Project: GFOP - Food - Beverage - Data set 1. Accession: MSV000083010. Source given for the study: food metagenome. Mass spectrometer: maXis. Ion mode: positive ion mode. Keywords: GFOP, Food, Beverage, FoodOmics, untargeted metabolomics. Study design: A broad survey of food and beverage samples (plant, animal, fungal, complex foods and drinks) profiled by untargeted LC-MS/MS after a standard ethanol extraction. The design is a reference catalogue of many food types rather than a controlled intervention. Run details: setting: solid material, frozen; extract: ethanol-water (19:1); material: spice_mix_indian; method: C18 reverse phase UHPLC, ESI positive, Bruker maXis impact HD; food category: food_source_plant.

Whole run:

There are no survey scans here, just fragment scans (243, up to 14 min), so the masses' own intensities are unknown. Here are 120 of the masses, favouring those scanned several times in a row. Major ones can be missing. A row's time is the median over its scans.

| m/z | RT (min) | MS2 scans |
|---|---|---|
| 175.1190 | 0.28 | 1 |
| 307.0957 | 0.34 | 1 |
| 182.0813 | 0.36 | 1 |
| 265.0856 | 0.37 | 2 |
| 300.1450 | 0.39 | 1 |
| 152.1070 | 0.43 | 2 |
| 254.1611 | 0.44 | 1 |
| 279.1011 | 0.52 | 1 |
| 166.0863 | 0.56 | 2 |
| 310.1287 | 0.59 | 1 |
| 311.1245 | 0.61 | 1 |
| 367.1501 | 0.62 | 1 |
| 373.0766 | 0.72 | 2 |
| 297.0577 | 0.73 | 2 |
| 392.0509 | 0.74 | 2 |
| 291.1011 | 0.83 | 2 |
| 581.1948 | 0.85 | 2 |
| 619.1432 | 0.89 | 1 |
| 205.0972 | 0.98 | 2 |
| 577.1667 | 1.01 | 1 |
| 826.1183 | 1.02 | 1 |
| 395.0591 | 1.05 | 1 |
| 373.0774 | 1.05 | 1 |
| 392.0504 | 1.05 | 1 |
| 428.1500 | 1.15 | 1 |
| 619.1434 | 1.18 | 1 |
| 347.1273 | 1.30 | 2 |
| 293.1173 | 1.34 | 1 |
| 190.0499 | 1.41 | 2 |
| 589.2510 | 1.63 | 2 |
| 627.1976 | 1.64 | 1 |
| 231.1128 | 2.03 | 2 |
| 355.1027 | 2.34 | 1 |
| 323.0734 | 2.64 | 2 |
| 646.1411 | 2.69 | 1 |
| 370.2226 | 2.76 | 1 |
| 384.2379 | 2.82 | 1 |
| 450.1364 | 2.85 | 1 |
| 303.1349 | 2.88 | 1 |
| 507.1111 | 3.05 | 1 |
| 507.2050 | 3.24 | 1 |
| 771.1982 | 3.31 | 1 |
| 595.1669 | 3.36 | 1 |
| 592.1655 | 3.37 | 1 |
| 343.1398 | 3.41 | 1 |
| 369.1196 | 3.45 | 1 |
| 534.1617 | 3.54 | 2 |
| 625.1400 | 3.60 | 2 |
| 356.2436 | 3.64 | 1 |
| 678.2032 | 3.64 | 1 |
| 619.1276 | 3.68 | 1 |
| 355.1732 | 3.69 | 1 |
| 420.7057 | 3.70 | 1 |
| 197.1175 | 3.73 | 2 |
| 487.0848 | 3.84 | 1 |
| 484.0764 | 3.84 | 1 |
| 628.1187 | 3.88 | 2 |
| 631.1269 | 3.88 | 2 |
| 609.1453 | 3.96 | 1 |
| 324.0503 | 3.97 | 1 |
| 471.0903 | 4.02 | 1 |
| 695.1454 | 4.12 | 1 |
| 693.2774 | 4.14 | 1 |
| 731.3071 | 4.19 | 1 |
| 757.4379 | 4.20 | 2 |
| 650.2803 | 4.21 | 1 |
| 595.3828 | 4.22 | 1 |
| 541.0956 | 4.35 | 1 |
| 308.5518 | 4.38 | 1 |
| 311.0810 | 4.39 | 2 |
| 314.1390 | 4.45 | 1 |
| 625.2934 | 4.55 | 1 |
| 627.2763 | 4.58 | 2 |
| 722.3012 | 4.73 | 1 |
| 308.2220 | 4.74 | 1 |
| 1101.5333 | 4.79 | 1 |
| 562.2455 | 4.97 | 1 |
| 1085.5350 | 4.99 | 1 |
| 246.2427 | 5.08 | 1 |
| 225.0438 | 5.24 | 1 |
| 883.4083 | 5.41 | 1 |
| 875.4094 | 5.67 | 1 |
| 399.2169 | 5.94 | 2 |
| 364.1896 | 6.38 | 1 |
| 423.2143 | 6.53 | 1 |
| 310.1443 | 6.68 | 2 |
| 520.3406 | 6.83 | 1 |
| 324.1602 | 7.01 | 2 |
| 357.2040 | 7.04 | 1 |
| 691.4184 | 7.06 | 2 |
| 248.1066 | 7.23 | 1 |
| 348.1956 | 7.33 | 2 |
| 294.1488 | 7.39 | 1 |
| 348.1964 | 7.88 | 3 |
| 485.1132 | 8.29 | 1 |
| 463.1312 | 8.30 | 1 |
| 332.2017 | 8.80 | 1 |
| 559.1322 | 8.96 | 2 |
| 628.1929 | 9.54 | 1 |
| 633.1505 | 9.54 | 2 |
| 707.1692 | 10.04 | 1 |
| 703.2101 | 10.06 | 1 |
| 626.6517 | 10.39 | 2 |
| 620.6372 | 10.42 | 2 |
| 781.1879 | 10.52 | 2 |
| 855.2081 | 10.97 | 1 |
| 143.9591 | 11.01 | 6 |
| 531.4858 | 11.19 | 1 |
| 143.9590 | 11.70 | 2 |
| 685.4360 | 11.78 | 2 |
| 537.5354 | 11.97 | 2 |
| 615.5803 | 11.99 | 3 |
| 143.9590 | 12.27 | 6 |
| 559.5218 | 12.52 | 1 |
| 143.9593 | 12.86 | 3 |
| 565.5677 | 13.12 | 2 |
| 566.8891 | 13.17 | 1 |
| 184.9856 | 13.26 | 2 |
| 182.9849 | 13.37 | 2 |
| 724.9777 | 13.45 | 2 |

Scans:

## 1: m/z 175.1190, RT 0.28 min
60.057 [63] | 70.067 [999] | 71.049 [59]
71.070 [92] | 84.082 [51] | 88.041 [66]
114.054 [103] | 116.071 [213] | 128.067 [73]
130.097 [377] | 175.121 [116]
[M+H]+ of C6H14N4O2, probably Arginine, NC(N)=NCCCC(N)C(=O)O. Much of the strong signal is not assigned to this ion.

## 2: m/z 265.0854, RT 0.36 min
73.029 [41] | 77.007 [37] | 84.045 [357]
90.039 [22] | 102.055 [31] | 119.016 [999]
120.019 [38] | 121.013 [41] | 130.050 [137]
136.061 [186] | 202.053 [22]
[M+H]+ of C9H16N2O5S, probably Glutamyl-S-methylcysteine, CSCC(NC(=O)CCC(N)C(=O)O)C(=O)O. Likely class: Carboxylic acids and derivatives.
Peak formulas, by exact mass: 136.061: C4H10NO4+ loss of C5H7NOS; 130.050: C5H8NO3+ (*C(=O)CCC(N)C(=O)O); 121.013: C3H5O5+ loss of C6H12N2S; 119.016: C4H7O2S+ (*C(CSC)C(=O)O); 84.045: C4H6NO+ loss of C5H11NO4S; 73.029: C3H5O2+ loss of C6H12N2O3S
Ranked candidates for C9H16N2O5S [M+H]+: Glutamyl-S-methylcysteine, CSCC(NC(=O)CCC(N)C(=O)O)C(=O)O (71%); other (29%)

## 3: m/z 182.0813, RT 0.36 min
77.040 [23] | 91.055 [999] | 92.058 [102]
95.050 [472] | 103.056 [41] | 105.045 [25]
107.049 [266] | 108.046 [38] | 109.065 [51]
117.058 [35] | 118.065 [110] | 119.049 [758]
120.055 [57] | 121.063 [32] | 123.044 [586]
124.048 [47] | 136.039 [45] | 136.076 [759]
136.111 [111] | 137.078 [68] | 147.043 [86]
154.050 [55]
[M+H]+, C9H11NO3, NC(Cc1ccc(O)cc1)C(=O)O, Tyrosine [level 2]. (Carboxylic acids and derivatives).
Peak formulas, by exact mass: 136.076: C8H10NO+ tyrosine immonium; 123.044: C7H7O2+ loss of C2H5NO; 119.049: C8H7O+ loss of CH5NO2; 118.065: C8H8N+ loss of CH2O2 + H2O; 109.065: C7H9O+ (*Cc1ccc(O)cc1); 107.049: C7H7O+ hydroxybenzyl; 95.050: C6H7O+ (*c1ccc(O)cc1); 91.055: C7H7+ benzyl/tropylium

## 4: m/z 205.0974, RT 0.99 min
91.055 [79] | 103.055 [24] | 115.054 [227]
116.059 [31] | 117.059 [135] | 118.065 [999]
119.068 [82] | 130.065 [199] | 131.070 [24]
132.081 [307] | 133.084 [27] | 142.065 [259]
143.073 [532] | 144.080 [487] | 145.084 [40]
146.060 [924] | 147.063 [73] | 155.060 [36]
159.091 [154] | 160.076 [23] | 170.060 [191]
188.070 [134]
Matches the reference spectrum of Tryptophan. Formula C11H12N2O2, ion [M+H]+, structure NC(Cc1c[nH]c2ccccc12)C(=O)O. No standard was run, so an isomer is possible. Belongs to Indoles and derivatives.
Peak formulas, by exact mass: 188.070: C11H10NO2+ loss of NH3; 170.060: C11H8NO+ loss of H2O + NH3; 159.091: C10H11N2+ tryptophan immonium; 146.060: C9H8NO+ loss of C2H5NO; 144.080: C10H10N+ loss of CH3NO2; 143.073: C10H9N+•; 142.065: C10H8N+ loss of CH5NO2; 132.081: C9H10N+ (*Cc1c[nH]c2ccccc12); 130.065: C9H8N+ indolylmethyl (quinolinium); 118.065: C8H8N+ (*c1c[nH]c2ccccc12); 115.054: C9H7+ loss of C2H6N2O2; 91.055: C7H7+ loss of C4H6N2O2

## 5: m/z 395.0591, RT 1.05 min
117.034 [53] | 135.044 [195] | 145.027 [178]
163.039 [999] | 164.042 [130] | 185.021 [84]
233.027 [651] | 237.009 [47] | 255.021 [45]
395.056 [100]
Tentatively 2-O-caffeoylglucaric acid, O=C(C=Cc1ccc(O)c(O)c1)OC(C(=O)O)C(O)C(O)C(O)C(=O)O (C15H16O11, [M+Na]+). Likely class: Organooxygen compounds.
Peak formulas, by exact mass: 395.056: C15H16NaO11+ (precursor); 233.027: C6H10NaO8+ loss of C9H6O3; 185.021: C9H6NaO3+; 163.039: C9H7O3+; 145.027: C7H6NaO2+; 135.044: C8H7O2+; 117.034: C8H5O+
Ranked candidates for C15H16O11 [M+Na]+: 2-O-caffeoylglucaric acid, O=C(C=Cc1ccc(O)c(O)c1)OC(C(=O)O)C(O)C(O)C(O)C(=O)O (59%); O=C(C=Cc1ccc(O)c(O)c1)OC(=O)C(O)C(O)C(O)C(O)C(=O)O (4%); other (37%)

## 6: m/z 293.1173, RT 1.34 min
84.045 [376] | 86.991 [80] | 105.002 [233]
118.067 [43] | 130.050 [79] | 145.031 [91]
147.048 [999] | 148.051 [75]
[M+H]+ of C11H20N2O5S, probably CCCSCC(NC(=O)CCC(N)C(=O)O)C(=O)O. Likely class: Carboxylic acids and derivatives.
Peak formulas, by exact mass: 147.048: C6H11O2S+ (*C(CSCCC)C(=O)O); 130.050: C5H8NO3+ (*C(=O)CCC(N)C(=O)O); 86.991: C3H3OS+; 84.045: C4H6NO+
Ranked candidates for C11H20N2O5S [M+H]+: CCCSCC(NC(=O)CCC(N)C(=O)O)C(=O)O (74%); other (26%)

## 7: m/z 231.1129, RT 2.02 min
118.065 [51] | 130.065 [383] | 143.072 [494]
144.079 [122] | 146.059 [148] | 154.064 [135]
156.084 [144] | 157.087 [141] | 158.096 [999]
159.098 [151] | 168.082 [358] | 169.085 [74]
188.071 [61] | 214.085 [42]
C13H14N2O2, seen as [M+H]+. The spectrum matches Tetrahydroharman-3-carboxylic acid, [nH]1c2c(c3ccccc13)CC(C(=O)O)NC2C (MSI level 2). No standard was run, so an isomer is possible. (Harmala alkaloids).
Peak formulas, by exact mass: 188.071: C11H10NO2+ loss of C2H5N; 168.082: C12H10N+ loss of CH5NO2; 158.096: C11H12N+ loss of C2H3NO2; 146.059: C9H8NO+ loss of C4H7NO; 143.072: C10H9N+•; 130.065: C9H8N+ indolylmethyl (quinolinium); 118.065: C8H8N+ loss of C5H7NO2

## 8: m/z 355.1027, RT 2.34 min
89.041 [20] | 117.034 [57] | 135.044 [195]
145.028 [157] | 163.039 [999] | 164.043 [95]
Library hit: Chlorogenic Acid; C16H18O9; [M+H]+; O=C(C=Cc1ccc(O)c(O)c1)OC1CC(O)(C(=O)O)CC(O)C1O. Could also be Cryptochlorogenic acid (O=C(C=Cc1ccc(O)c(O)c1)OC1C(O)CC(O)(C(=O)O)CC1O). (Organic oxygen compounds / Organooxygen compounds).
Peak formulas, by exact mass: 163.039: C9H7O3+ loss of C7H12O6; 145.028: C9H5O2+; 135.044: C8H7O2+; 117.034: C8H5O+

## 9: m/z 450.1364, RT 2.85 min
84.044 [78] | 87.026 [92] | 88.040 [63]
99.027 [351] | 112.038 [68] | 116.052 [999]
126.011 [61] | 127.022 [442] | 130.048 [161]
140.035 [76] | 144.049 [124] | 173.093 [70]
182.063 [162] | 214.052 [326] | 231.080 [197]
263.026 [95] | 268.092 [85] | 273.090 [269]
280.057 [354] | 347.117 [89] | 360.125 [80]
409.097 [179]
Tentatively CC=CSCC(NC(=O)CCC(N)C(=O)O)C(=O)NC(CS(=O)C=CC)C(=O)O or a related isomer (C17H27N3O7S2, [M+H]+). Likely class: Carboxylic acids and derivatives.
Peak formulas, by exact mass: 409.097: C14H23N3O7S2+•; 347.117: C15H23O7S+ loss of C2H5N3S; 273.090: C11H17N2O4S+ loss of C6H11NO3S; 268.092: C11H14N3O5+ loss of C6H14O2S2; 263.026: C6H15O7S2+ loss of C11H13N3; 182.063: C9H12NOS+; 173.093: C7H13N2O3+; 127.022: C6H7OS+; 126.011: C4H4N3S+; 116.052: C5H10NS+; 112.038: C5H6NO2+; 99.027: C5H7S+; 88.040: C3H6NO2+; 87.026: C4H7S+; 84.044: C4H6NO+

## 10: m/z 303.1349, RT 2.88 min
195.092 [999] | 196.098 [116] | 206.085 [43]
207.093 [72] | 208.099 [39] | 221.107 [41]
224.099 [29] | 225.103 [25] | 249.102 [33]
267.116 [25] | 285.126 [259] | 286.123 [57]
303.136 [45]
Tentatively Aspergillspin B, OCC(O)C(O)CC(O)c1nccc2c1[nH]c1ccccc12 (C16H18N2O4, [M+H]+). Likely class: Harmala alkaloids.
Peak formulas, by exact mass: 303.136: C16H19N2O4+ (precursor); 221.107: C15H13N2+; 195.092: C13H11N2+ loss of C3H8O4
Ranked candidates for C16H18N2O4 [M+H]+: Aspergillspin B, OCC(O)C(O)CC(O)c1nccc2c1[nH]c1ccccc12 (63%); other (37%)

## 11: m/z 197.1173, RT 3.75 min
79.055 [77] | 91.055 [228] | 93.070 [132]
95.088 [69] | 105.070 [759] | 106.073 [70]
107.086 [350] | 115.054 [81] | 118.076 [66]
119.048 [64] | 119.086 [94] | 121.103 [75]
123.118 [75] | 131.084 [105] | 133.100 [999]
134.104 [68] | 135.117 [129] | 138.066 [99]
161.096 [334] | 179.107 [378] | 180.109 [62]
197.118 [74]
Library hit: Loliolide; C11H16O3; [M+H]+; CC1(C)CC(O)CC2(C)OC(=O)C=C12. Class: Organoheterocyclic compounds / Benzofurans.
Peak formulas, by exact mass: 197.118: C11H17O3+ (precursor); 179.107: C11H15O2+ loss of H2O; 161.096: C11H13O+ loss of 2 H2O; 135.117: C10H15+ loss of CH2O3; 133.100: C10H13+ loss of CH2O2 + H2O; 119.086: C9H11+ loss of C2H6O3; 115.054: C9H7+; 107.086: C8H11+ loss of C3H6O3; 105.070: C8H9+ loss of C3H8O3; 93.070: C7H9+ loss of C4H8O3; 91.055: C7H7+ loss of C4H10O3

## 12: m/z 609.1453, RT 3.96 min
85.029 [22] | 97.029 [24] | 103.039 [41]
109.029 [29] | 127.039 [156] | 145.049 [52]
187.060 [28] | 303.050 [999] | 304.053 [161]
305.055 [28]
Tentatively CC(O)(CC(=O)O)CC(=O)OCC1OC(Oc2c(-c3ccc(O)c(O)c3)oc3cc(O)cc(O)c3c2=O)C(O)C(O)C1O or a related isomer (C27H28O16, [M+H]+).
Peak formulas, by exact mass: 303.050: C15H11O7+; 145.049: C6H9O4+; 127.039: C6H7O3+; 103.039: C4H7O3+
Ranked candidates for C27H28O16 [M+H]+: CC(O)(CC(=O)O)CC(=O)OCC1OC(Oc2c(-c3ccc(O)c(O)c3)oc3cc(O)cc(O)c3c2=O)C(O)C(O)C1O (34%); other (66%)

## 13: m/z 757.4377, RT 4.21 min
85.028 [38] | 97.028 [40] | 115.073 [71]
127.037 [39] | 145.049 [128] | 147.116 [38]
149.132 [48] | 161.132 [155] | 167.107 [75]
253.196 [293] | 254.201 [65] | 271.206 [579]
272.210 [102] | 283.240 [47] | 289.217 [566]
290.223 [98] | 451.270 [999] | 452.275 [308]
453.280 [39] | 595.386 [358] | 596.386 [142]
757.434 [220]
Tentatively CC1CCC2(OC1)OC1CC3C4CC(OC5OC(CO)C(OC6OC(CO)C(O)C(O)C6O)C(O)C5O)C5CC(O)CCC5(C)C4CCC3(C)C1C2C or a related isomer (C39H64O14, [M+H]+). Likely class: Steroids and steroid derivatives.
Peak formulas, by exact mass: 757.434: C39H65O14+ (precursor); 595.386: C33H55O9+ loss of C6H10O5; 451.270: C25H39O7+; 289.217: C19H29O2+; 271.206: C19H27O+; 253.196: C19H25+; 167.107: C10H15O2+; 161.132: C12H17+; 149.132: C11H17+; 145.049: C6H9O4+; 97.028: C5H5O2+

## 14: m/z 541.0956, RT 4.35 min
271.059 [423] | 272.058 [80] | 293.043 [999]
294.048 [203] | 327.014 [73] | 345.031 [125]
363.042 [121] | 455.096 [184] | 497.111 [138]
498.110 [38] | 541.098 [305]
Likely Malonylgenistin, O=C(O)CC(=O)OCC1OC(Oc2cc(O)c3c(=O)c(-c4ccc(O)cc4)coc3c2)C(O)C(O)C1O or a close isomer (C24H22O13, [M+Na]+).
Peak formulas, by exact mass: 541.098: C24H22NaO13+ (precursor); 455.096: C21H20NaO10+ loss of C3H2O3; 293.043: C15H10NaO5+
Ranked candidates for C24H22O13 [M+Na]+: Malonylgenistin, O=C(O)CC(=O)OCC1OC(Oc2cc(O)c3c(=O)c(-c4ccc(O)cc4)coc3c2)C(O)C(O)C1O (23%); O=C(O)CC(=O)OCC1OC(Oc2cc(O)c3c(=O)cc(-c4ccc(O)cc4)oc3c2)C(O)C(O)C1O (16%); other (61%)

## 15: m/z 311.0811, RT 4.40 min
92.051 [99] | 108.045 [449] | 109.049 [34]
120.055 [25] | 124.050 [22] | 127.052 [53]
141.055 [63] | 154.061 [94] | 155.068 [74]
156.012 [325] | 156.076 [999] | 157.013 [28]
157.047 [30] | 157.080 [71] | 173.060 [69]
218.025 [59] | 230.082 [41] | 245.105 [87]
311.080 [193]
[M+H]+ of C12H14N4O4S, probably Sulfadimethoxine, COc1cc(NS(=O)(=O)c2ccc(N)cc2)nc(OC)n1. Likely class: Benzene and substituted derivatives.
Peak formulas, by exact mass: 311.080: C12H15N4O4S+ (precursor); 156.076: C6H10N3O2+ (*Nc1cc(OC)nc(OC)n1); 156.012: C6H6NO2S+ (*S(=O)(=O)c1ccc(N)cc1); 154.061: C6H8N3O2+ (*Nc1cc(OC)nc(OC)n1); 141.055: C7H9O3+ loss of C5H6N4OS; 108.045: C6H6NO+
Ranked candidates for C12H14N4O4S [M+H]+: Sulfadimethoxine, COc1cc(NS(=O)(=O)c2ccc(N)cc2)nc(OC)n1 (79%); sulphamoprine, COc1cc(OC)nc(NS(=O)(=O)c2ccc(N)cc2)n1 (9%); Sulfadoxine, COc1ncnc(NS(=O)(=O)c2ccc(N)cc2)c1OC (5%); other (7%)

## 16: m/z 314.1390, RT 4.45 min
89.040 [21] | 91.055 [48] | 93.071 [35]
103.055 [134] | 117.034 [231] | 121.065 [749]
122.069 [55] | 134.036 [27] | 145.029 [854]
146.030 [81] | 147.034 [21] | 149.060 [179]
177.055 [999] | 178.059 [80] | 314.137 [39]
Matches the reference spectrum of feruloyltyramine. Formula C18H19NO4, ion [M+H]+, structure c1(O)ccc(CCN=C(O)C=Cc2ccc(O)c(OC)c2)cc1. Compound class: Benzenoids / Phenols.
Peak formulas, by exact mass: 314.137: C18H20NO4+ (precursor); 177.055: C10H9O3+ loss of C8H11NO; 149.060: C9H9O2+ (*C=Cc1ccc(O)c(OC)c1); 145.029: C9H5O2+ loss of C9H15NO2; 121.065: C8H9O+ (*CCc1ccc(O)cc1); 117.034: C8H5O+ loss of C10H15NO3; 103.055: C8H7+; 93.071: C7H9+; 91.055: C7H7+ benzyl/tropylium

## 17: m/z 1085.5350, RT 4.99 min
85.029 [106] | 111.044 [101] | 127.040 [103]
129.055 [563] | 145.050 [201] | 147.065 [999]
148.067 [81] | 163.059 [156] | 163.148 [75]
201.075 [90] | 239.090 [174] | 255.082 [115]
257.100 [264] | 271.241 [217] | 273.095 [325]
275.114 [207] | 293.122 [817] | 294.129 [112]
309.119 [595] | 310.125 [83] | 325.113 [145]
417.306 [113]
C50H84O25, [M+H]+: Capsianoside ii or an isomer (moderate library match). C=CC(C)(CCC=C(C)CCC=C(C)CCC=C(C)COC1OC(C)C(O)C(OC2OC(COC3OC(C)C(O)C(O)C3O)C(O)C(O)C2O)C1O)OC1OC(CO)C(O)C(O)C1OC1OC(CO)C(O)C(O)C1O. (Lipids and lipid-like molecules > Prenol lipids).
Peak formulas, by exact mass: 325.113: C12H21O10+; 309.119: C12H21O9+; 271.241: C20H31+; 163.148: C12H19+; 163.059: C6H11O5+; 147.065: C6H11O4+; 145.050: C6H9O4+; 129.055: C6H9O3+; 111.044: C6H7O2+; 85.029: C4H5O2+

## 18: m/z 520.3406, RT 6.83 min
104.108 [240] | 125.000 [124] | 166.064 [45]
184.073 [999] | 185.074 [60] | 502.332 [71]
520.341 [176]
[M+H]+ of LPC 18:2, C26H50NO7P (rule-based lipid annotation).
Peak formulas, by exact mass: 520.341: C26H51NO7P+ (precursor); 184.073: C5H15NO4P+; 166.064: C12H8N+; 125.000: C2H6O4P+; 104.108: C5H14NO+

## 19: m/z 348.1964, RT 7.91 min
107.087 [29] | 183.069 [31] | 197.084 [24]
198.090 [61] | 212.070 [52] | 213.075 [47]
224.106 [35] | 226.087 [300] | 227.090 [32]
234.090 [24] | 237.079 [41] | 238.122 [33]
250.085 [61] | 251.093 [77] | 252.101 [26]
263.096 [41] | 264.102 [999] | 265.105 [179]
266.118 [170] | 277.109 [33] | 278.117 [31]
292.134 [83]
Putatively Mahanine (C23H25NO2, [M+H]+): CC(C)=CCCC1(C)C=Cc2c(c(C)cc3c2[nH]c2cc(O)ccc23)O1 The isomer Pyrafoline D (CC(C)=CCCC1(C)C=Cc2c(ccc3c2[nH]c2cc(O)c(C)cc23)O1) fits about as well. Compound class: Indoles and derivatives.
Peak formulas, by exact mass: 292.134: C19H18NO2+ loss of C4H8; 278.117: C18H16NO2+ loss of C5H10; 266.118: C17H16NO2+ loss of C6H10; 264.102: C17H14NO2+ loss of C6H12; 238.122: C16H16NO+ loss of C7H10O; 226.087: C14H12NO2+ loss of C9H14; 212.070: C13H10NO2+ loss of C10H16

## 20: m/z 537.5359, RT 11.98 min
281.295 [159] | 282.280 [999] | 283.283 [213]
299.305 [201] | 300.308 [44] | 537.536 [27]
Tentatively N-[2-(hexadecanoylamino)ethyl]hexadecanamide, CCCCCCCCCCCCCCCC(=O)NCCNC(=O)CCCCCCCCCCCCCCC or a related isomer (C34H68N2O2, [M+H]+). Likely class: Fatty Acyls.
Peak formulas, by exact mass: 537.536: C34H69N2O2+ (precursor); 299.305: C18H39N2O+; 282.280: C18H36NO+; 281.295: C18H37N2+

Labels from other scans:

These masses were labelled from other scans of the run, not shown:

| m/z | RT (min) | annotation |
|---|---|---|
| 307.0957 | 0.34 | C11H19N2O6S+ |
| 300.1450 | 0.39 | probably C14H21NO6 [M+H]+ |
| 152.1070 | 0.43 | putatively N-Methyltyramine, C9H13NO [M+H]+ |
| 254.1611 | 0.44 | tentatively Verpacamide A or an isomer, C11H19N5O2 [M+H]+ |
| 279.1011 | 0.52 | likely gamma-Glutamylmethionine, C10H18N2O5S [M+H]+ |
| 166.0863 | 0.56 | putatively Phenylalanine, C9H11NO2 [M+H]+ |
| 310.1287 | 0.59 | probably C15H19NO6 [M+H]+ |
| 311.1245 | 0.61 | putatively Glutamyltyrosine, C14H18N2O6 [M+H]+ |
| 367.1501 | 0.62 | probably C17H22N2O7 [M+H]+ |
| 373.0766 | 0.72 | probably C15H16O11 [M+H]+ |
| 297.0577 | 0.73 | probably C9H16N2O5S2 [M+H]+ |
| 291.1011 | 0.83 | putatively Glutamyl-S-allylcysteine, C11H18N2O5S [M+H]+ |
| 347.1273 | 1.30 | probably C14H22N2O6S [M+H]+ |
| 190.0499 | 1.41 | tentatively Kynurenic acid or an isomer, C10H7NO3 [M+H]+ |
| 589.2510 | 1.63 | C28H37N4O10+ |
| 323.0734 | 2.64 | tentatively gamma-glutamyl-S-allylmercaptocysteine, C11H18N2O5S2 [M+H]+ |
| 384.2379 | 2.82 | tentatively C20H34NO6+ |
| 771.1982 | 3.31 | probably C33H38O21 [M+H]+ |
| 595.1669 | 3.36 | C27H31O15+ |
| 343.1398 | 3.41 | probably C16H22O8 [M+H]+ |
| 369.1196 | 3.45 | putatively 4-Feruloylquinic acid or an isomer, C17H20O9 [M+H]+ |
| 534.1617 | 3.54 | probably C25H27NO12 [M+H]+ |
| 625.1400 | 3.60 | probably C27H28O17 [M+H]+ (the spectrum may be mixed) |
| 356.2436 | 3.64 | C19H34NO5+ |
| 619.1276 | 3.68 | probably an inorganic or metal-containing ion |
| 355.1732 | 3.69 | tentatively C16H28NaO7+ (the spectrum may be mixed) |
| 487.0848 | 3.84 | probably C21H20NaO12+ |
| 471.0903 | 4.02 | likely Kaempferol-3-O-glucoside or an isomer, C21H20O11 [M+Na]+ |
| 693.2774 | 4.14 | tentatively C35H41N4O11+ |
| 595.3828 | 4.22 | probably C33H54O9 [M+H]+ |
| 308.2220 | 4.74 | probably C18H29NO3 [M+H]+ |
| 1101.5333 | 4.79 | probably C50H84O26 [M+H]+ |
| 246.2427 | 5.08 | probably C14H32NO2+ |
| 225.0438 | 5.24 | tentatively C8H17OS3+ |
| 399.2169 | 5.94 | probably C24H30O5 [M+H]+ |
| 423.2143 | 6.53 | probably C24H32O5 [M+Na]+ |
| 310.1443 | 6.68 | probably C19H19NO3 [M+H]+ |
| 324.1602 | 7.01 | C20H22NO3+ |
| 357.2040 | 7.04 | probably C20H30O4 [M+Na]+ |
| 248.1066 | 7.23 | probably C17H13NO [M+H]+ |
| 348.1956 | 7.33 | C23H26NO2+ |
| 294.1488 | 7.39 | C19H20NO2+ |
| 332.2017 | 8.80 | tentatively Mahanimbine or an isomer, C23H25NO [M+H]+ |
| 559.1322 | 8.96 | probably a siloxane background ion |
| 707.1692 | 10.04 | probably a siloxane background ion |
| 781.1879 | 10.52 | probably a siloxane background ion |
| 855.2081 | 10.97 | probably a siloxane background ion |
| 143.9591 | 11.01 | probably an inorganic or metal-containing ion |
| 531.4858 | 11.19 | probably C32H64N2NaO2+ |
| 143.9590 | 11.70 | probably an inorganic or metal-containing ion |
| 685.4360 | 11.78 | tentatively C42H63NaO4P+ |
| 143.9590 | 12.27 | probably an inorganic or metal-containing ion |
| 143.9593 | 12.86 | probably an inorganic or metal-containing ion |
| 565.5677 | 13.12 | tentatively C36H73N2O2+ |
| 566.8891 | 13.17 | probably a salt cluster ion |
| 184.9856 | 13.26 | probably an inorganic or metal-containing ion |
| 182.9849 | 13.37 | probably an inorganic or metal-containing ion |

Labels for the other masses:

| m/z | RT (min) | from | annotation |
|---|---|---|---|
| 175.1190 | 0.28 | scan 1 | likely Arginine, C6H14N4O2 [M+H]+ (the spectrum may be mixed) |
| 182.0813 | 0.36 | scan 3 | putatively Tyrosine, C9H11NO3 [M+H]+ |
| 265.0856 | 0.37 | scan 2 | likely Glutamyl-S-methylcysteine, C9H16N2O5S [M+H]+ |
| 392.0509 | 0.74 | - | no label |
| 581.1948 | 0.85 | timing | probably [2M+H]+ of the molecule that gives 291.1011 (putatively Glutamyl-S-allylcysteine) |
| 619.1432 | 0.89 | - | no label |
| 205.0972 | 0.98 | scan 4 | putatively Tryptophan, C11H12N2O2 [M+H]+ |
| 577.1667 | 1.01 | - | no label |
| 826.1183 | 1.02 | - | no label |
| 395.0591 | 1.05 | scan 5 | tentatively 2-O-caffeoylglucaric acid, C15H16O11 [M+Na]+ |
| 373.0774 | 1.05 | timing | probably [M+H]+ of the molecule that gives 395.0591 (tentatively 2-O-caffeoylglucaric acid) |
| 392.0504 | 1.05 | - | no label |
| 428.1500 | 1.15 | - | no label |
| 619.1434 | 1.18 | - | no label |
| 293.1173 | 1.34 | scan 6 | likely CCCSCC(NC(=O)CCC(N)C(=O)O)C(=O)O, C11H20N2O5S [M+H]+ |
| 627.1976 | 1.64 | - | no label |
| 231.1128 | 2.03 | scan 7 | putatively Tetrahydroharman-3-carboxylic acid, C13H14N2O2 [M+H]+ |
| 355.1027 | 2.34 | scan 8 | putatively Chlorogenic Acid or an isomer, C16H18O9 [M+H]+ |
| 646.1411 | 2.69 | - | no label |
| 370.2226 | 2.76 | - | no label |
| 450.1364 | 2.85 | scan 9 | tentatively CC=CSCC(NC(=O)CCC(N)C(=O)O)C(=O)NC(CS(=O)C=CC)C(=O)O or an isomer, C17H27N3O7S2 [M+H]+ |
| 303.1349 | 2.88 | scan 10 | tentatively Aspergillspin B, C16H18N2O4 [M+H]+ |
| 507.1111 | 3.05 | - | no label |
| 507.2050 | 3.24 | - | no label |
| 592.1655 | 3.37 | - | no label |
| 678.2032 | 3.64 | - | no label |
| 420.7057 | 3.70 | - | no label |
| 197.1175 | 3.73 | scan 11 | putatively Loliolide, C11H16O3 [M+H]+ |
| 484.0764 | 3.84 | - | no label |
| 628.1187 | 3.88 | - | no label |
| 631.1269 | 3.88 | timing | probably [M+Na]+ of the molecule that gives 609.1453 (C27H28O16) |
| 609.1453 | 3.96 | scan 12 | tentatively CC(O)(CC(=O)O)CC(=O)OCC1OC(Oc2c(-c3ccc(O)c(O)c3)oc3cc(O)cc(O)c3c2=O)C(O)C(O)C1O or an isomer, C27H28O16 [M+H]+ |
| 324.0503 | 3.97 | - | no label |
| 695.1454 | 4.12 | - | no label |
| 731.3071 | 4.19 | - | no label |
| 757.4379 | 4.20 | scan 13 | tentatively CC1CCC2(OC1)OC1CC3C4CC(OC5OC(CO)C(OC6OC(CO)C(O)C(O)C6O)C(O)C5O)C5CC(O)CCC5(C)C4CCC3(C)C1C2C or an isomer, C39H64O14 [M+H]+ |
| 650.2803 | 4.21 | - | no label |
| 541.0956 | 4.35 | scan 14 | likely Malonylgenistin or an isomer, C24H22O13 [M+Na]+ |
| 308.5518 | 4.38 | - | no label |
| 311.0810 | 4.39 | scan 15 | likely Sulfadimethoxine, C12H14N4O4S [M+H]+, often an added standard |
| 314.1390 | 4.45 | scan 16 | putatively feruloyltyramine, C18H19NO4 [M+H]+ |
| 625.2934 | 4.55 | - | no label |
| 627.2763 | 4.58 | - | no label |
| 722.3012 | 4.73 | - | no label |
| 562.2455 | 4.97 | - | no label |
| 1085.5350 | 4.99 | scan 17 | tentatively Capsianoside ii or an isomer, C50H84O25 [M+H]+ |
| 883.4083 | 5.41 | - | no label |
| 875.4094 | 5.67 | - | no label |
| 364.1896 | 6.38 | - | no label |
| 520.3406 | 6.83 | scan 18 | LPC 18:2, C26H50NO7P [M+H]+ |
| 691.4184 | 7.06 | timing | probably [2M+Na]+ of the molecule that gives 357.2040 (C20H30O4) |
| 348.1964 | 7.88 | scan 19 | putatively Mahanine or an isomer, C23H25NO2 [M+H]+ |
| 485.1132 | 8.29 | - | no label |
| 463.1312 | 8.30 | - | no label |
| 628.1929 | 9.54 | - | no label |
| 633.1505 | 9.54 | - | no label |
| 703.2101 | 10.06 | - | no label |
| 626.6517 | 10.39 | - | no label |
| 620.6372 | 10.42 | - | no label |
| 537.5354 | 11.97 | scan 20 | tentatively N-[2-(hexadecanoylamino)ethyl]hexadecanamide or an isomer, C34H68N2O2 [M+H]+, usually a lab contaminant |
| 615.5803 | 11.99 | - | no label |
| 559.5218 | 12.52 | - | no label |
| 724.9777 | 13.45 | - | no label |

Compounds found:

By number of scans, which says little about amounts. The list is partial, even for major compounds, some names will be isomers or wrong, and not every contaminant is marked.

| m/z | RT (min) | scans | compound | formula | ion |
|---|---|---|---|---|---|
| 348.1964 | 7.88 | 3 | putatively Mahanine or an isomer | C23H25NO2 | [M+H]+ |
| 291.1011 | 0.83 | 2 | putatively Glutamyl-S-allylcysteine | C11H18N2O5S | [M+H]+ |
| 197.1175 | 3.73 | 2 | putatively Loliolide | C11H16O3 | [M+H]+ |
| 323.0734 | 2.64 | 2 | tentatively gamma-glutamyl-S-allylmercaptocysteine | C11H18N2O5S2 | [M+H]+ |
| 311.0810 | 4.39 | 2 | likely Sulfadimethoxine, often an added standard | C12H14N4O4S | [M+H]+ |
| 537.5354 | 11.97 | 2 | tentatively N-[2-(hexadecanoylamino)ethyl]hexadecanamide or an isomer, usually a lab contaminant | C34H68N2O2 | [M+H]+ |
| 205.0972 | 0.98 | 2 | putatively Tryptophan | C11H12N2O2 | [M+H]+ |
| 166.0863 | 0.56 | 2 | putatively Phenylalanine | C9H11NO2 | [M+H]+ |
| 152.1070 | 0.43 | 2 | putatively N-Methyltyramine | C9H13NO | [M+H]+ |
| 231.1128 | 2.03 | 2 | putatively Tetrahydroharman-3-carboxylic acid | C13H14N2O2 | [M+H]+ |
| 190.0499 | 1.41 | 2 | tentatively Kynurenic acid or an isomer | C10H7NO3 | [M+H]+ |
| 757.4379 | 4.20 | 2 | tentatively CC1CCC2(OC1)OC1CC3C4CC(OC5OC(CO)C(OC6OC(CO)C(O)C(O)C6O)C(O)C5O)C5CC(O)CCC5(C)C4CCC3(C)C1C2C or an isomer | C39H64O14 | [M+H]+ |
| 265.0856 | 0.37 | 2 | likely Glutamyl-S-methylcysteine | C9H16N2O5S | [M+H]+ |
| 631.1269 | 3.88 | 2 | tentatively CC(O)(CC(=O)O)CC(=O)OCC1OC(Oc2c(-c3ccc(O)c(O)c3)oc3cc(O)cc(O)c3c2=O)C(O)C(O)C1O or an isomer | C27H28O16 | probably [M+Na]+ |
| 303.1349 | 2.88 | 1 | tentatively Aspergillspin B | C16H18N2O4 | [M+H]+ |
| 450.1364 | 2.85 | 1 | tentatively CC=CSCC(NC(=O)CCC(N)C(=O)O)C(=O)NC(CS(=O)C=CC)C(=O)O or an isomer | C17H27N3O7S2 | [M+H]+ |
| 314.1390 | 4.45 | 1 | putatively feruloyltyramine | C18H19NO4 | [M+H]+ |
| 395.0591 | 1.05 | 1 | tentatively 2-O-caffeoylglucaric acid | C15H16O11 | [M+Na]+ |
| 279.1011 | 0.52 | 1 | likely gamma-Glutamylmethionine | C10H18N2O5S | [M+H]+ |
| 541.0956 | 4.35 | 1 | likely Malonylgenistin or an isomer | C24H22O13 | [M+Na]+ |
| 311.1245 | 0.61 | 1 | putatively Glutamyltyrosine | C14H18N2O6 | [M+H]+ |
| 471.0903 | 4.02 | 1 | likely Kaempferol-3-O-glucoside or an isomer | C21H20O11 | [M+Na]+ |
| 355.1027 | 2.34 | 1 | putatively Chlorogenic Acid or an isomer | C16H18O9 | [M+H]+ |
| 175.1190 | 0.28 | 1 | likely Arginine (the spectrum may be mixed) | C6H14N4O2 | [M+H]+ |
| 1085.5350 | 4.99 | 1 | tentatively Capsianoside ii or an isomer | C50H84O25 | [M+H]+ |
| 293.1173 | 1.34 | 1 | likely CCCSCC(NC(=O)CCC(N)C(=O)O)C(=O)O | C11H20N2O5S | [M+H]+ |
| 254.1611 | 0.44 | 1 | tentatively Verpacamide A or an isomer | C11H19N5O2 | [M+H]+ |
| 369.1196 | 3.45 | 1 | putatively 4-Feruloylquinic acid or an isomer | C17H20O9 | [M+H]+ |
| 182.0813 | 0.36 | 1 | putatively Tyrosine | C9H11NO3 | [M+H]+ |
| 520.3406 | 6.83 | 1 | LPC 18:2 | C26H50NO7P | [M+H]+ |
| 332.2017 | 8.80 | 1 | tentatively Mahanimbine or an isomer | C23H25NO | [M+H]+ |